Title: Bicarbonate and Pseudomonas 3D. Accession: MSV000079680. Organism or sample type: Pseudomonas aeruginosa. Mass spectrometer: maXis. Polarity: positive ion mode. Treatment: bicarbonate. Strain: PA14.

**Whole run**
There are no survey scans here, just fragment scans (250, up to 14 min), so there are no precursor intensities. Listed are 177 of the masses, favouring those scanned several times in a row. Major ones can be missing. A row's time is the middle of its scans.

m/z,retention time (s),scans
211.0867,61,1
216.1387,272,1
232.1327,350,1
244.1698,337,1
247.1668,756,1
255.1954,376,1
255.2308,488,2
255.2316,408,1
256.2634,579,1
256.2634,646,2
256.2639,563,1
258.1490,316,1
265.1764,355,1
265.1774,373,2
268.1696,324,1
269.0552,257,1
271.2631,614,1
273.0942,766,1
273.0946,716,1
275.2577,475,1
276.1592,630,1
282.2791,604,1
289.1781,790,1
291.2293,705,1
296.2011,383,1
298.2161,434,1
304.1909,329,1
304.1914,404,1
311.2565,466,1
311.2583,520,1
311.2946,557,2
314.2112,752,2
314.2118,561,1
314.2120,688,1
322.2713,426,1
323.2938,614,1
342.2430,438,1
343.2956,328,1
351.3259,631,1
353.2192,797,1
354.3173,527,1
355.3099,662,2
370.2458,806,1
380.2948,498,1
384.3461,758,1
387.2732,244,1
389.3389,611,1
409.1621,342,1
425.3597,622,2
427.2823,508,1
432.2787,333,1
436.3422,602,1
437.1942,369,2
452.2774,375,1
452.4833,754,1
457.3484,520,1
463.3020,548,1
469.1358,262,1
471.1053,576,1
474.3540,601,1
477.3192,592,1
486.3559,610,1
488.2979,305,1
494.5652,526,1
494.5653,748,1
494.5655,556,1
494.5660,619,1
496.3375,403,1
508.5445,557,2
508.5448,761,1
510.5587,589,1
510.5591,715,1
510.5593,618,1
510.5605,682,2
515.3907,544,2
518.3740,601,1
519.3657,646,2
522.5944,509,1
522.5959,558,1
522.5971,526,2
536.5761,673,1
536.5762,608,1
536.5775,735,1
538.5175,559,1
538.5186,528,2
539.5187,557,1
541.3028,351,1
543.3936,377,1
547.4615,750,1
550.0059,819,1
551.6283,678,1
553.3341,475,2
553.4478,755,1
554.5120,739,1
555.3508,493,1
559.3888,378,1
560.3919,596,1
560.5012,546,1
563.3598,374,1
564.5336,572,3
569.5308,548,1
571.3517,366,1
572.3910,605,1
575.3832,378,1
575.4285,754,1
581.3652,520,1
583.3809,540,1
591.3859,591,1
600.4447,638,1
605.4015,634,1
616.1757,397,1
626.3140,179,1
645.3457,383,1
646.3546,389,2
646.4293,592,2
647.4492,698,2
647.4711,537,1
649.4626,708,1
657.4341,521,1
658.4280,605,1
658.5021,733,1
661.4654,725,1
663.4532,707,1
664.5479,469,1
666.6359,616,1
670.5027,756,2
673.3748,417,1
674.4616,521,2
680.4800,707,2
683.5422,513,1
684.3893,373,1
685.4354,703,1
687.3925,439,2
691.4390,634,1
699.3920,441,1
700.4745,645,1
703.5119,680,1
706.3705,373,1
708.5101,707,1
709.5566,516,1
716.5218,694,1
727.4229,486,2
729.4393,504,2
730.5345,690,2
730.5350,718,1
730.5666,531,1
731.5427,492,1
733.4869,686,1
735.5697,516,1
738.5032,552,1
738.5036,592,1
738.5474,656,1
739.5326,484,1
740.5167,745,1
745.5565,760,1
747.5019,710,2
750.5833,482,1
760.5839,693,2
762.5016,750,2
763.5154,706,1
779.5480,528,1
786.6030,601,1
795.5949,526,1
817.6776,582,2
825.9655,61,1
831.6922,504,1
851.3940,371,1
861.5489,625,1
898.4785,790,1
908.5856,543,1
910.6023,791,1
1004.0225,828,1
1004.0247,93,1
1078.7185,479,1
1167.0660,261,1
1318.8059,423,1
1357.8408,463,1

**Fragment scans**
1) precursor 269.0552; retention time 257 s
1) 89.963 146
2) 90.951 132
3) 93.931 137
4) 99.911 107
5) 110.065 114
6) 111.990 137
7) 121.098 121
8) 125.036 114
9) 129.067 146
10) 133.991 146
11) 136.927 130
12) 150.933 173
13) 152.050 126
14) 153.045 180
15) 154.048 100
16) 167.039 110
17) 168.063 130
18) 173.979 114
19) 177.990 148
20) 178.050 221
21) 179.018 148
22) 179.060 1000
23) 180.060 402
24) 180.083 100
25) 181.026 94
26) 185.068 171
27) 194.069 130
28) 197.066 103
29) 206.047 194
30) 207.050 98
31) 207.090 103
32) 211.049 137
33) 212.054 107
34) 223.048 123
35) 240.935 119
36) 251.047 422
Losses from the precursor: CH2O2 to 223.048. Peaks explained: 223.048 C13H7N2O2+, 211.049 C12H7N2O2+, 179.060 C12H7N2+, 152.050 C11H6N+. [M+H]+ of C14H8N2O4; a weak lead is Phenazine-1,6-dicarboxylic acid, O=C(O)c1cccc2nc3c(C(=O)O)cccc3nc12 or something close to it. Some main peaks are unassigned, so the spectrum may be mixed.

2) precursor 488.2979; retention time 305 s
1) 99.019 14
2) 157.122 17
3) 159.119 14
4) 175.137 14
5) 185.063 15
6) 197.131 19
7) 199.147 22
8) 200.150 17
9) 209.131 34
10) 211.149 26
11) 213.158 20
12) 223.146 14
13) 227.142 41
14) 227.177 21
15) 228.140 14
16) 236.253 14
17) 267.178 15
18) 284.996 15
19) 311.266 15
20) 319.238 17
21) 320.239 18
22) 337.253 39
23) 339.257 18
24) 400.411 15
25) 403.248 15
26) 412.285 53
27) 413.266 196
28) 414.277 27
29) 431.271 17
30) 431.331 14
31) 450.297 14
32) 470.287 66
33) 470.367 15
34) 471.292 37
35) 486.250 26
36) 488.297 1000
Assigned ions: 470.287 C26H41NNaO5+, 412.285 C26H38NO3+. glycocholic acid, CC(CCC(=O)NCC(=O)O)C1CCC2C3C(O)CC4CC(O)CCC4(C)C3CC(O)C12C or a close isomer (C26H43NO6, [M+Na]+). (p = 0.97). Likely class: Steroids and steroid derivatives.
Structure candidates for C26H43NO6 [M+Na]+, most likely first: glycocholic acid, CC(CCC(=O)NCC(=O)O)C1CCC2C3C(O)CC4CC(O)CCC4(C)C3CC(O)C12C, p=47%; CC(CCC(=O)NCC(=O)O)C1CCC2C3(O)CCC4CC(O)CCC4(C)C3CC(O)C12C, p=6%; CC(CCC(=O)NCC(=O)O)C1CCC2C3CC(O)C4CC(O)CCC4(C)C3CC(O)C12C, p=4%; not listed, p=43%

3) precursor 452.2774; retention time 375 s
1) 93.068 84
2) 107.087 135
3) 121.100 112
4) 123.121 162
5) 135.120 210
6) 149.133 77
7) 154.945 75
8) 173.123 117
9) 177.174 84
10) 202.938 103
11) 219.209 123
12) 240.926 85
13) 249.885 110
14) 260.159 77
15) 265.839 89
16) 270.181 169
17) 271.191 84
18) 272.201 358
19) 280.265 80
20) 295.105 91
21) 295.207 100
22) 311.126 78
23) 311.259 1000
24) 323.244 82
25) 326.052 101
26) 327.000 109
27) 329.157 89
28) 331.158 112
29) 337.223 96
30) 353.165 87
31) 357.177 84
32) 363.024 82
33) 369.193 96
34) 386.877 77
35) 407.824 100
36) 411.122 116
lysophosphatidylethanolamine; LPE 16:1; C21H42NO7P; [M+H]+.

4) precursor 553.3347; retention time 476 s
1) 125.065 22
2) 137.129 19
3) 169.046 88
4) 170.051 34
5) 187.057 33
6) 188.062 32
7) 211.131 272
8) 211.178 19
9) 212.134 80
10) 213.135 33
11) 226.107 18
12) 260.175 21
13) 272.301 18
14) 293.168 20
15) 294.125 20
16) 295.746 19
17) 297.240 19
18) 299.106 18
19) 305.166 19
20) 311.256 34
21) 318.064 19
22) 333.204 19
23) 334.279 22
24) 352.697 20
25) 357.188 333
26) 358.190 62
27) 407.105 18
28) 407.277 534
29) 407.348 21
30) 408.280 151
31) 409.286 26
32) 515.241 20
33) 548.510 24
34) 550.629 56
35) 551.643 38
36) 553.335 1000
Likely formula C28H50O9 ([M+Na]+, ion C28H50NaO9+). (p = 0.95). Likely class: Fatty Acyls.
Structure candidates for C28H50O9 [M+Na]+, most likely first: CCCCCCC=CCC(CC(=O)OC(CCCCCCC)CC(=O)O)OC1OC(C)C(O)C(O)C1O, p=12%; CCCCCCCC=CC(CC(=O)O)OC(=O)CC(CCCCCCC)OC1OC(C)C(O)C(O)C1O (in silico), p=11%; not listed, p=77%

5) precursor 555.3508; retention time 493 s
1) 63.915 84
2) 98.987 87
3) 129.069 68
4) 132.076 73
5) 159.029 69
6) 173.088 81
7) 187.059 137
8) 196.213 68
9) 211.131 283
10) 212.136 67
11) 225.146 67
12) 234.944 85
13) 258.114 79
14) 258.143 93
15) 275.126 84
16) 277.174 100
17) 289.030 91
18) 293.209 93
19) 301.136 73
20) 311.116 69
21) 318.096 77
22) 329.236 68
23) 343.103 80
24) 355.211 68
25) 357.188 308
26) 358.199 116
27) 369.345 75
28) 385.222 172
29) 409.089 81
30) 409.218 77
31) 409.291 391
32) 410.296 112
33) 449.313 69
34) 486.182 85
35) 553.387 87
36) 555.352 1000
Losses from the precursor: C6H10O4 to 409.291. [M+Na]+ of C28H52O9; a weak lead is CCCCCCCCCC(CC(=O)O)OC(=O)CC(CCCCCCC)OC1OC(C)C(O)C(O)C1O or something close to it. This scan alone may not settle the call. (p = 0.51).
Structure candidates for C28H52O9 [M+Na]+, most likely first: CCCCCCCCCC(CC(=O)O)OC(=O)CC(CCCCCCC)OC1OC(C)C(O)C(O)C1O, p=34%; CCCCCCCCCC(CC(=O)OC(CCCCCCC)CC(=O)O)OC1OC(C)C(O)C(O)C1O, p=11%; not listed, p=55%

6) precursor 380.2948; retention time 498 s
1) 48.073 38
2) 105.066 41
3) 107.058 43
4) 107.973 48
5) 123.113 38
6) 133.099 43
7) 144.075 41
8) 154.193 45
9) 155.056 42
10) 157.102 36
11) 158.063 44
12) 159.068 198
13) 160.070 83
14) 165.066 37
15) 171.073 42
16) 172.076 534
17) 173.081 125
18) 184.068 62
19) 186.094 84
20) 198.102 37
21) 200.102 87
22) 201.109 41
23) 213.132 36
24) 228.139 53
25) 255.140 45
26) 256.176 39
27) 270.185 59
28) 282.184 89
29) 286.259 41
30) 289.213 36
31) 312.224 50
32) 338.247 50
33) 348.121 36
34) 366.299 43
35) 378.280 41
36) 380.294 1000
Peaks explained: 282.184 C19H24NO+, 172.076 C11H10NO+. Likely formula C26H37NO ([M+H]+, ion C26H38NO+). (p = 0.71)

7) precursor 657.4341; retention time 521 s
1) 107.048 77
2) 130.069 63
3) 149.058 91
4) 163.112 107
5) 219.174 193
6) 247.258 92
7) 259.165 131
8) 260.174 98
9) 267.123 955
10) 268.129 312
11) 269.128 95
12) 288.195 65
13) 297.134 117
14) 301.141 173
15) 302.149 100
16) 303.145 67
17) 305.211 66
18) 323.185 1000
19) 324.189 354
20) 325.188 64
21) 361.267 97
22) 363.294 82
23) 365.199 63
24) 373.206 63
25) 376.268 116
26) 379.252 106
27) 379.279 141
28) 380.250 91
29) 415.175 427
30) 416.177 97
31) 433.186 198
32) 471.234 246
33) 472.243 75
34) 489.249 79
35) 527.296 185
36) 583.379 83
[M+H]+ of C39H60O8; best candidate, uncertain: CC(C)(C)c1cc(CCC(=O)OCC(CO)(CO)COC(=O)CCc2cc(C(C)(C)C)c(O)c(C(C)(C)C)c2)cc(C(C)(C)C)c1O. (p = 0.61).
Structure candidates for C39H60O8 [M+H]+, most likely first: CC(C)(C)c1cc(CCC(=O)OCC(CO)(CO)COC(=O)CCc2cc(C(C)(C)C)c(O)c(C(C)(C)C)c2)cc(C(C)(C)C)c1O, p=61%; CC(C)(C)c1cc(CCC(=O)OCC(C)(COC(=O)CCc2cc(C(C)(C)C)c(O)c(C(C)(C)C)c2)C(O)O)cc(C(C)(C)C)c1O, p=7%; not listed, p=32%

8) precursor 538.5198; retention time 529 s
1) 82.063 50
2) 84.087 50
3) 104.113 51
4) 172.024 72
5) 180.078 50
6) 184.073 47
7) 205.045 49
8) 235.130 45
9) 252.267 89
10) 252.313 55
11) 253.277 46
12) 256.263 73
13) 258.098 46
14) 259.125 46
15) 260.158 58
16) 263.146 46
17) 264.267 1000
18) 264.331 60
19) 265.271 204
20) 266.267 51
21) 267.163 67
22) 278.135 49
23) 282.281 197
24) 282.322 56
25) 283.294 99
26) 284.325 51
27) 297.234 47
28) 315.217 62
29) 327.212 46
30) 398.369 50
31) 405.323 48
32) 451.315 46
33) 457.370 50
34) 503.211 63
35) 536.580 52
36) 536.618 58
The fragments point to ceramide: Cer 18:1;O2/16:0, C34H67NO3, [M+H]+.

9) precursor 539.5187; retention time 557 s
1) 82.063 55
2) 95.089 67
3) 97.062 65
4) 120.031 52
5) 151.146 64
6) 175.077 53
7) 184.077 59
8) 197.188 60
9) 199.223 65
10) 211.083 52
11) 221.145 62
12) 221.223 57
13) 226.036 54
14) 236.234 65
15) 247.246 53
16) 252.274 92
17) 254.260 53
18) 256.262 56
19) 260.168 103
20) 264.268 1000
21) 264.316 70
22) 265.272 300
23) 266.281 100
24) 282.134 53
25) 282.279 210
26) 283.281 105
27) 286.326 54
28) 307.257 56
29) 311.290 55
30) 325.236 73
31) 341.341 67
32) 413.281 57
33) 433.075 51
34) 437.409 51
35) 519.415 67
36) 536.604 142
Tentatively the lipid Cer 33:2;O2 (C33H63NO3, [M+NH4]+). This scan alone may not settle the call. (p = 0.65)

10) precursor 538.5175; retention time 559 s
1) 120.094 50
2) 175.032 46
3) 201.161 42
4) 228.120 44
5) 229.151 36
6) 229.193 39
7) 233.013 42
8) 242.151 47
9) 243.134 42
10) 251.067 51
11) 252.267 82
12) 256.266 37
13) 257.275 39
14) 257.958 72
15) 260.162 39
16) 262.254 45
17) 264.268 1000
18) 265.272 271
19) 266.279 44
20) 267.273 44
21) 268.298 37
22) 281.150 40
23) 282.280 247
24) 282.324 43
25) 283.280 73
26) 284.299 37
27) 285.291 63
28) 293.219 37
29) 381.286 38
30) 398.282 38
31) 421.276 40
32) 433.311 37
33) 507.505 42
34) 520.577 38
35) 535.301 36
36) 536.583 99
ceramide; Cer 18:1;O2/16:0; C34H67NO3; [M+H]+.

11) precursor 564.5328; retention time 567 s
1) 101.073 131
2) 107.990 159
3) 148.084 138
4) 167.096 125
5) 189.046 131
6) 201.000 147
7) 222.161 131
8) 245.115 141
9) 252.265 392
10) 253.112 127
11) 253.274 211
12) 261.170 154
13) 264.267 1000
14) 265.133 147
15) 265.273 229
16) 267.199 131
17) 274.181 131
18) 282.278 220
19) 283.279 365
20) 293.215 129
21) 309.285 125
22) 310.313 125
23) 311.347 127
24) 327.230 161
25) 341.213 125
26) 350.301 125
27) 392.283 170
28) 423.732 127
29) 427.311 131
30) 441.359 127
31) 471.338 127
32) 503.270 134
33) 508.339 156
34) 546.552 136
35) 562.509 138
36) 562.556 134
The fragments point to ceramide: Cer 18:1;O2/18:1, C36H69NO3, [M+H]+. Double-bond positions are not determined.

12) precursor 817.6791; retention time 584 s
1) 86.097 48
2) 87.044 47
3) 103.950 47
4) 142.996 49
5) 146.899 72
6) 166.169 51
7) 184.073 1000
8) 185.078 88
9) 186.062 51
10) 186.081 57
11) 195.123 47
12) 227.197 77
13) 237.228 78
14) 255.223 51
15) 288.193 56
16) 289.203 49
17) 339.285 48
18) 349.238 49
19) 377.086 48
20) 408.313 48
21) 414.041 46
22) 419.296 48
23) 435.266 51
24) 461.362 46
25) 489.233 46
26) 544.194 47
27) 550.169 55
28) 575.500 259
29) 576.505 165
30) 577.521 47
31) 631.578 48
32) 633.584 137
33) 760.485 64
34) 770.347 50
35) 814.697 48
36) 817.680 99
Probably PC O-38:2, C46H90NO7P, as [M+NH4]+. (p = 0.74)

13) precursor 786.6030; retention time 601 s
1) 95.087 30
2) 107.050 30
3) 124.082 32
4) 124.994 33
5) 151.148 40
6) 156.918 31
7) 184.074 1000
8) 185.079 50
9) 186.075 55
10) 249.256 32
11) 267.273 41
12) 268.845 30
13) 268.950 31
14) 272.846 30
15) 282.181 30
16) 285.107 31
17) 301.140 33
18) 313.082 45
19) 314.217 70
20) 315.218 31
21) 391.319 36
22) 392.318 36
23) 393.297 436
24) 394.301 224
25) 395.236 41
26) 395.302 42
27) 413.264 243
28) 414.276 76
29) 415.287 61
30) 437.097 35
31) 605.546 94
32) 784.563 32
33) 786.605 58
Assigned ions: 605.546 C39H73O4+, 413.264 C19H42O7P+, 393.297 C24H41O4+, 313.082 C14H18O6P+, 184.074 C5H15NO4P+. Level 3: PC 36:2 | C44H84NO8P | [M+H]+.

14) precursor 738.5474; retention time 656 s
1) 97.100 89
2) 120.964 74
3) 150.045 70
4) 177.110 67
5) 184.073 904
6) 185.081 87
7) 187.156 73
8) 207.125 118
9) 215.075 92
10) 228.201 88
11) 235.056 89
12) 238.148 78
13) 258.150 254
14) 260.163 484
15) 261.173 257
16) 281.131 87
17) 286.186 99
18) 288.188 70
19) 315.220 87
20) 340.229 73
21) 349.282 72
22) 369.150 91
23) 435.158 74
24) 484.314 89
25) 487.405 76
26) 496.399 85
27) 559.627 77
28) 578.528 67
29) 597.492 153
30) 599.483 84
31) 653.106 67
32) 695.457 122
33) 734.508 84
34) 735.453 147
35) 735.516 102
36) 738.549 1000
Peaks explained: 260.163 C16H22NO2+, 258.150 C16H20NO2+, 184.073 C5H15NO4P+. [M+H]+ of PC O-34:5, C42H76NO7P (rule-based lipid annotation).

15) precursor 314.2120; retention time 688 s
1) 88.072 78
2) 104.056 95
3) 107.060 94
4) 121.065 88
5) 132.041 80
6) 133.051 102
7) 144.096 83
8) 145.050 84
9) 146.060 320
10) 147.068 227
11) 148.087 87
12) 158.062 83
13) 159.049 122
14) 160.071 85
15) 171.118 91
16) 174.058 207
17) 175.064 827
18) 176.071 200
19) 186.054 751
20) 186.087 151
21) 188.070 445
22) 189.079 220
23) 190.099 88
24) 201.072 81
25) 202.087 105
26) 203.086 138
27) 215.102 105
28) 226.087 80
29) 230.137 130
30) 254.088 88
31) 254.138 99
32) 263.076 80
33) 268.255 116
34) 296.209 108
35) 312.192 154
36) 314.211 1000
Assigned product ions: 188.070 C11H10NO2+, 186.054 C11H8NO2+, 176.071 C10H10NO2+, 146.060 C9H8NO+. Likely formula C20H27NO2 ([M+H]+, ion C20H28NO2+). (p = 0.78).
Structure candidates for C20H27NO2 [M+H]+, most likely first: 1-hydroxy-2-[(Z)-undec-4-enyl]quinolin-4-one, CCCCCCC=CCCCc1cc(=O)c2ccccc2n1O, p=19%; 1-methoxy-3-methyl-2-[(E)-non-2-enyl]quinolin-4-one, CCCCCCC=CCc1c(C)c(=O)c2ccccc2n1OC, p=4%; not listed, p=77%

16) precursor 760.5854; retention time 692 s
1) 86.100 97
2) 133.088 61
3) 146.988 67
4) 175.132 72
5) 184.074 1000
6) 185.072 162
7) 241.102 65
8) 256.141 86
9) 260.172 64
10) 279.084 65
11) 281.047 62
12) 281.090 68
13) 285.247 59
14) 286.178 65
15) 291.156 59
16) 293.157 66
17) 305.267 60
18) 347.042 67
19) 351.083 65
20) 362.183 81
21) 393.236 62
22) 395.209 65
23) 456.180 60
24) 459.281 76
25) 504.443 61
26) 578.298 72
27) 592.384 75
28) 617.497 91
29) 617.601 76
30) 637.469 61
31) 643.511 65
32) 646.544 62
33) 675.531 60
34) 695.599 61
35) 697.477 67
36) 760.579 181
Peaks explained: 184.074 C5H15NO4P+, 175.132 C9H19O3+. PC 34:1, C42H82NO8P, [M+H]+; phosphatidylcholine by its class-specific fragments.

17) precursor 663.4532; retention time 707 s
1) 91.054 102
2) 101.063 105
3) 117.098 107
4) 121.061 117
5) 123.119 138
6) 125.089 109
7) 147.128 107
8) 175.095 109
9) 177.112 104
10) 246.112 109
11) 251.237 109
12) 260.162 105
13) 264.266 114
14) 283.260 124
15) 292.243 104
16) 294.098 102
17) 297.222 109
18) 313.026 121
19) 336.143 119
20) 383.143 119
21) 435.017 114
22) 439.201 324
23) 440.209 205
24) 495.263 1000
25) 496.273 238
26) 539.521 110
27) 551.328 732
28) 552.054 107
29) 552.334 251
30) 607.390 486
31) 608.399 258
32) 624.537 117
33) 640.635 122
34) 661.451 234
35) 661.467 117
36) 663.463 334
Losses from the precursor: C4H8 to 607.390. [M+H]+ of C42H63O4P; a weak lead is Tris(2,4-di-tert-butylphenyl)phosphate, CC(C)(C)c1ccc(OP(=O)(Oc2ccc(C(C)(C)C)cc2C(C)(C)C)Oc2ccc(C(C)(C)C)cc2C(C)(C)C)c(C(C)(C)C)c1 or something close to it. (p = 0.57). Likely class: Organic phosphoric acids and derivatives.
Structure candidates for C42H63O4P [M+H]+, most likely first: Tris(2,4-di-tert-butylphenyl)phosphate, CC(C)(C)c1ccc(OP(=O)(Oc2ccc(C(C)(C)C)cc2C(C)(C)C)Oc2ccc(C(C)(C)C)cc2C(C)(C)C)c(C(C)(C)C)c1, p=43%; tris(2,6-ditert-butylphenyl) phosphate, CC(C)(C)c1cccc(C(C)(C)C)c1OP(=O)(Oc1c(C(C)(C)C)cccc1C(C)(C)C)Oc1c(C(C)(C)C)cccc1C(C)(C)C, p=7%; tris(2,5-ditert-butylphenyl) phosphate, CC(C)(C)c1ccc(C(C)(C)C)c(OP(=O)(Oc2cc(C(C)(C)C)ccc2C(C)(C)C)Oc2cc(C(C)(C)C)ccc2C(C)(C)C)c1, p=3%; not listed, p=47%

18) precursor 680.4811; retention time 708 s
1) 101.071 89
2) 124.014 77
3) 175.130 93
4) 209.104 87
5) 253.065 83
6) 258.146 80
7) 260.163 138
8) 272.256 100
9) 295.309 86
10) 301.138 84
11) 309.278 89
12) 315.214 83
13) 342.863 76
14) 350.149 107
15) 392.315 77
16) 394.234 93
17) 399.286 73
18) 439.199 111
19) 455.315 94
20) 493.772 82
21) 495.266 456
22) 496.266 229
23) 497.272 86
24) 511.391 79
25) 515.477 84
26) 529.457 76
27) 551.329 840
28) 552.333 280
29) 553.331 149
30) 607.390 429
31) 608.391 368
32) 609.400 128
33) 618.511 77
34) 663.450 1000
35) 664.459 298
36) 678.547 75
Elutes with scan 17, and together they fit one molecule, C42H63O4P, as [M+H]+ there and [M+NH4]+ here. Losses from the precursor: NH3 to 663.450. Likely Tris(2,4-di-tert-butylphenyl)phosphate, CC(C)(C)c1ccc(OP(=O)(Oc2ccc(C(C)(C)C)cc2C(C)(C)C)Oc2ccc(C(C)(C)C)cc2C(C)(C)C)c(C(C)(C)C)c1 (C42H63O4P, [M+NH4]+). (p = 0.80). Likely class: Organic phosphoric acids and derivatives.
Structure candidates for C42H63O4P [M+NH4]+, most likely first: Tris(2,4-di-tert-butylphenyl)phosphate, CC(C)(C)c1ccc(OP(=O)(Oc2ccc(C(C)(C)C)cc2C(C)(C)C)Oc2ccc(C(C)(C)C)cc2C(C)(C)C)c(C(C)(C)C)c1, p=80%; not listed, p=20%

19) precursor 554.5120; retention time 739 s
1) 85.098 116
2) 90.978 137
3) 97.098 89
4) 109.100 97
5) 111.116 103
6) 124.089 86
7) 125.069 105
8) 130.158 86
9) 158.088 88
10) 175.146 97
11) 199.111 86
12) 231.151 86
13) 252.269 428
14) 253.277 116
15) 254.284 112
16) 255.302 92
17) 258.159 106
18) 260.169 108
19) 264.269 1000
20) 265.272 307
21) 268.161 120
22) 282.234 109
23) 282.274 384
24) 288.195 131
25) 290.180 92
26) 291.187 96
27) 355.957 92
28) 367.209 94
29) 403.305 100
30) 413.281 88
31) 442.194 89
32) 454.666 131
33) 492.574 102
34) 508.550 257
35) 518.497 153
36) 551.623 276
Probably Cer 34:1;O3, C34H67NO4, as [M+H]+.

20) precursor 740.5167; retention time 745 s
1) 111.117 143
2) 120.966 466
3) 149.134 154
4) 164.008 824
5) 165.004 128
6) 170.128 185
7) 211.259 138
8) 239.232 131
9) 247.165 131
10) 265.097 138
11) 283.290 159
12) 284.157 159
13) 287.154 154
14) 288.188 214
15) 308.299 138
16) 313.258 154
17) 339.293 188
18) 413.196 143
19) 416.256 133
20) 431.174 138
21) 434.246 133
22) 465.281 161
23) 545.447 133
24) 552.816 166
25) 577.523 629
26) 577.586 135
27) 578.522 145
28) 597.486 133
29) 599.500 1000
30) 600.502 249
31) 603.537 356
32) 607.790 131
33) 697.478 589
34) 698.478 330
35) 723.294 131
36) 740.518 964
Losses from the precursor: C2H8NO4P to 599.500. Assigned ions: 599.500 C37H68NaO4+, 164.008 C2H8NNaO4P+. Probably PE 34:1, C39H76NO8P, as [M+Na]+. (p = 0.74)

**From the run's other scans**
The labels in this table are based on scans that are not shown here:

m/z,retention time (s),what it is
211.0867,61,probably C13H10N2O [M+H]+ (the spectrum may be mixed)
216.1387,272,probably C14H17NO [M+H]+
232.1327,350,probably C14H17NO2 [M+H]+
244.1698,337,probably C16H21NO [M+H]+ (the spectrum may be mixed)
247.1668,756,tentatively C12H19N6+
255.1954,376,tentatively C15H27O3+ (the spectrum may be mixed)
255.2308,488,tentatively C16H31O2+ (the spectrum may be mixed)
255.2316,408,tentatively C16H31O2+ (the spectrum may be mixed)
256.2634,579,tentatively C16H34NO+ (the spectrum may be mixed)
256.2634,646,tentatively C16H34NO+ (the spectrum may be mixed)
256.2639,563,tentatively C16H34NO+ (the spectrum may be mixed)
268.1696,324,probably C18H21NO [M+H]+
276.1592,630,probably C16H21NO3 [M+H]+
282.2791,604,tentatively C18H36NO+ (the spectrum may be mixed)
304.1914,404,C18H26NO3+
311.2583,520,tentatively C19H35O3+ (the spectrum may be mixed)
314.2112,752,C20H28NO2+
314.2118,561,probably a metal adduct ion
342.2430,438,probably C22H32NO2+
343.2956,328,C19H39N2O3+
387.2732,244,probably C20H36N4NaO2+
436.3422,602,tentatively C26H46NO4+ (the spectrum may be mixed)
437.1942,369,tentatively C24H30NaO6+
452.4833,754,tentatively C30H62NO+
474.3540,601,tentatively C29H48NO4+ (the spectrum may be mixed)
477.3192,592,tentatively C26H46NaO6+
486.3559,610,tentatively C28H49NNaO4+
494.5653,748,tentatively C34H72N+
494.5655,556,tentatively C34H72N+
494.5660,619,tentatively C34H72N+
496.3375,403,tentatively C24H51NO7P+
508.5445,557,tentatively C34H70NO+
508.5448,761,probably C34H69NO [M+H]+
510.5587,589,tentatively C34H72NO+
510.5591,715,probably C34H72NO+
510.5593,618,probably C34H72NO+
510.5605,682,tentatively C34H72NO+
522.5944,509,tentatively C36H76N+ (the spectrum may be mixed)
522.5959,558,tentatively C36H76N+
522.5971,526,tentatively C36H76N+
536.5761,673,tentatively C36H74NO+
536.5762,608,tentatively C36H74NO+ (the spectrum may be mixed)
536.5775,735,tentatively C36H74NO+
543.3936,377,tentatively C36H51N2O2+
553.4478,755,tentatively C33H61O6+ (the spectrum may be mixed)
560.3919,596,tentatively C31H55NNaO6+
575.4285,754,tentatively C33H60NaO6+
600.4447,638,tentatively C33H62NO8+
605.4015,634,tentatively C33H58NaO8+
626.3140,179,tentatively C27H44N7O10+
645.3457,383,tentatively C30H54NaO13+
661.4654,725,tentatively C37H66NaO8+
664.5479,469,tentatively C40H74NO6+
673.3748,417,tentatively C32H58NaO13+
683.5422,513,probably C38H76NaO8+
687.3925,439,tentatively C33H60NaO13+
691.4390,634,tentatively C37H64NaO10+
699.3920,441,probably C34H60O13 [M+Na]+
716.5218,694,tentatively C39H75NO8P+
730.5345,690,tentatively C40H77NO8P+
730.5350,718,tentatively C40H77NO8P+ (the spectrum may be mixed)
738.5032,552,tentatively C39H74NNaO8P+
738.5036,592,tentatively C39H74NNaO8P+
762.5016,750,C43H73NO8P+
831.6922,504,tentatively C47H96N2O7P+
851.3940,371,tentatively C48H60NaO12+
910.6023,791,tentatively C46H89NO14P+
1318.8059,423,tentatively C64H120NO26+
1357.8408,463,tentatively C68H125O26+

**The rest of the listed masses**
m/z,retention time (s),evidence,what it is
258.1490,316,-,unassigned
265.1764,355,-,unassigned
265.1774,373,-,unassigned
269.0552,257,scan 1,"tentatively Phenazine-1,6-dicarboxylic acid or an isomer, C14H8N2O4 [M+H]+ (the spectrum may be mixed)"
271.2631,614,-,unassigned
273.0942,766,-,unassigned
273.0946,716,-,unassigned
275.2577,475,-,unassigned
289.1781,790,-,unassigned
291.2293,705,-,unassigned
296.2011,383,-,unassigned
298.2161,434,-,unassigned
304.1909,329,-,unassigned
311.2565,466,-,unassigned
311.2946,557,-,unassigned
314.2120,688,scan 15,probably C20H27NO2 [M+H]+
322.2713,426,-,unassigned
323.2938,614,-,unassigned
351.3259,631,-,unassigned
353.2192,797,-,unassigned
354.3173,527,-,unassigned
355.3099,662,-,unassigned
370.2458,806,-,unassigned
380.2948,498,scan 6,probably C26H37NO [M+H]+
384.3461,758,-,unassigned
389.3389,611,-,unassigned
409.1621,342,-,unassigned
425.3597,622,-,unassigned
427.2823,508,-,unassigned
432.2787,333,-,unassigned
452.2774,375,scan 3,"LPE 16:1, C21H42NO7P [M+H]+"
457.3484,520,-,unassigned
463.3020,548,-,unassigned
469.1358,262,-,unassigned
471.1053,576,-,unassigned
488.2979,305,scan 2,"glycocholic acid or an isomer, C26H43NO6 [M+Na]+"
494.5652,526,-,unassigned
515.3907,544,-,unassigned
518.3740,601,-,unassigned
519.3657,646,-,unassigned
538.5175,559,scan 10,"Cer 18:1;O2/16:0, C34H67NO3 [M+H]+"
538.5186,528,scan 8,"Cer 18:1;O2/16:0, C34H67NO3 [M+H]+"
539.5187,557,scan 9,"tentatively Cer 33:2;O2, C33H63NO3 [M+NH4]+"
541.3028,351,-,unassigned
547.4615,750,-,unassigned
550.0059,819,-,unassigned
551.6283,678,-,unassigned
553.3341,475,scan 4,probably C28H50O9 [M+Na]+
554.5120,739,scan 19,"likely Cer 34:1;O3, C34H67NO4 [M+H]+"
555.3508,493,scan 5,"tentatively CCCCCCCCCC(CC(=O)O)OC(=O)CC(CCCCCCC)OC1OC(C)C(O)C(O)C1O or an isomer, C28H52O9 [M+Na]+"
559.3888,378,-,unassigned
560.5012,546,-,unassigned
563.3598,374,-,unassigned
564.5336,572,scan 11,"Cer 18:1;O2/18:1, C36H69NO3 [M+H]+"
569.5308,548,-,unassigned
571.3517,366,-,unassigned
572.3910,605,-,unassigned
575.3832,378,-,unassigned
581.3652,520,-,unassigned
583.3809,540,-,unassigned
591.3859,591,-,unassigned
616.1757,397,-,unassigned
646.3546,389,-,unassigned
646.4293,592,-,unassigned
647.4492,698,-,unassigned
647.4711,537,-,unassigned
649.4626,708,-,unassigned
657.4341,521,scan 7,"tentatively CC(C)(C)c1cc(CCC(=O)OCC(CO)(CO)COC(=O)CCc2cc(C(C)(C)C)c(O)c(C(C)(C)C)c2)cc(C(C)(C)C)c1O, C39H60O8 [M+H]+, usually a lab contaminant"
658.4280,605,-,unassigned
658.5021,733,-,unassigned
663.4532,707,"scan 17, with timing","probably [M+H]+ of the molecule that gives 680.4800 (likely Tris(2,4-di-tert-butylphenyl)phosphate), usually a lab contaminant"
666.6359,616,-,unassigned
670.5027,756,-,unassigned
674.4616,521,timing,"probably [M+NH4]+ of the molecule that gives 657.4341 (C39H60O8), usually a lab contaminant"
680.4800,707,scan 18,"likely Tris(2,4-di-tert-butylphenyl)phosphate, C42H63O4P [M+NH4]+, usually a lab contaminant"
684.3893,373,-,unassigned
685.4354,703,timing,"probably [M+Na]+ of the molecule that gives 680.4800 (likely Tris(2,4-di-tert-butylphenyl)phosphate), usually a lab contaminant"
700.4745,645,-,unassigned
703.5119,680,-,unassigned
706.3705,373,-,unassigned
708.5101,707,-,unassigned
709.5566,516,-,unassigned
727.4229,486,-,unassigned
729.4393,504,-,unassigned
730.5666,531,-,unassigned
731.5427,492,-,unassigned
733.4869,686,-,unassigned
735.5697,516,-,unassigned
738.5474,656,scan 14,"PC O-34:5, C42H76NO7P [M+H]+"
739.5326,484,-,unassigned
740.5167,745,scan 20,"likely PE 34:1, C39H76NO8P [M+Na]+"
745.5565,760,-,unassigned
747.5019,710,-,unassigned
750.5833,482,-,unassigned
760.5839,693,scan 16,"PC 34:1, C42H82NO8P [M+H]+"
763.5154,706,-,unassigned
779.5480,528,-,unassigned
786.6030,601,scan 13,"PC 36:2, C44H84NO8P [M+H]+"
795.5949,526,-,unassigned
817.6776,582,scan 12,"likely PC O-38:2, C46H90NO7P [M+NH4]+"
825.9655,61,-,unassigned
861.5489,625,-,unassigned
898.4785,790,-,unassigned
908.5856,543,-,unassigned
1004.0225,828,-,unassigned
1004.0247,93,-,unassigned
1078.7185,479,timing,probably [2M+NH4]+ of the molecule that gives 553.3341 (C28H50O9)
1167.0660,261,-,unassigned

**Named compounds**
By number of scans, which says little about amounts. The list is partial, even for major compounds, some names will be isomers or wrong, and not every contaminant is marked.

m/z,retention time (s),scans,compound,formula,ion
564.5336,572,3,Cer 18:1;O2/18:1,C36H69NO3,[M+H]+
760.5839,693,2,PC 34:1,C42H82NO8P,[M+H]+
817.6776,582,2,likely PC O-38:2,C46H90NO7P,[M+NH4]+
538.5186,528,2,Cer 18:1;O2/16:0,C34H67NO3,[M+H]+
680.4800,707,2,"likely Tris(2,4-di-tert-butylphenyl)phosphate, usually a lab contaminant",C42H63O4P,[M+NH4]+
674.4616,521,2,"tentatively CC(C)(C)c1cc(CCC(=O)OCC(CO)(CO)COC(=O)CCc2cc(C(C)(C)C)c(O)c(C(C)(C)C)c2)cc(C(C)(C)C)c1O, usually a lab contaminant",C39H60O8,probably [M+NH4]+
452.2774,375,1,LPE 16:1,C21H42NO7P,[M+H]+
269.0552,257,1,"tentatively Phenazine-1,6-dicarboxylic acid or an isomer (the spectrum may be mixed)",C14H8N2O4,[M+H]+
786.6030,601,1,PC 36:2,C44H84NO8P,[M+H]+
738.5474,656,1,PC O-34:5,C42H76NO7P,[M+H]+
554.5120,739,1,likely Cer 34:1;O3,C34H67NO4,[M+H]+
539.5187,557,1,tentatively Cer 33:2;O2,C33H63NO3,[M+NH4]+
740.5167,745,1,likely PE 34:1,C39H76NO8P,[M+Na]+
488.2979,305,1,glycocholic acid or an isomer,C26H43NO6,[M+Na]+
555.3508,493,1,tentatively CCCCCCCCCC(CC(=O)O)OC(=O)CC(CCCCCCC)OC1OC(C)C(O)C(O)C1O or an isomer,C28H52O9,[M+Na]+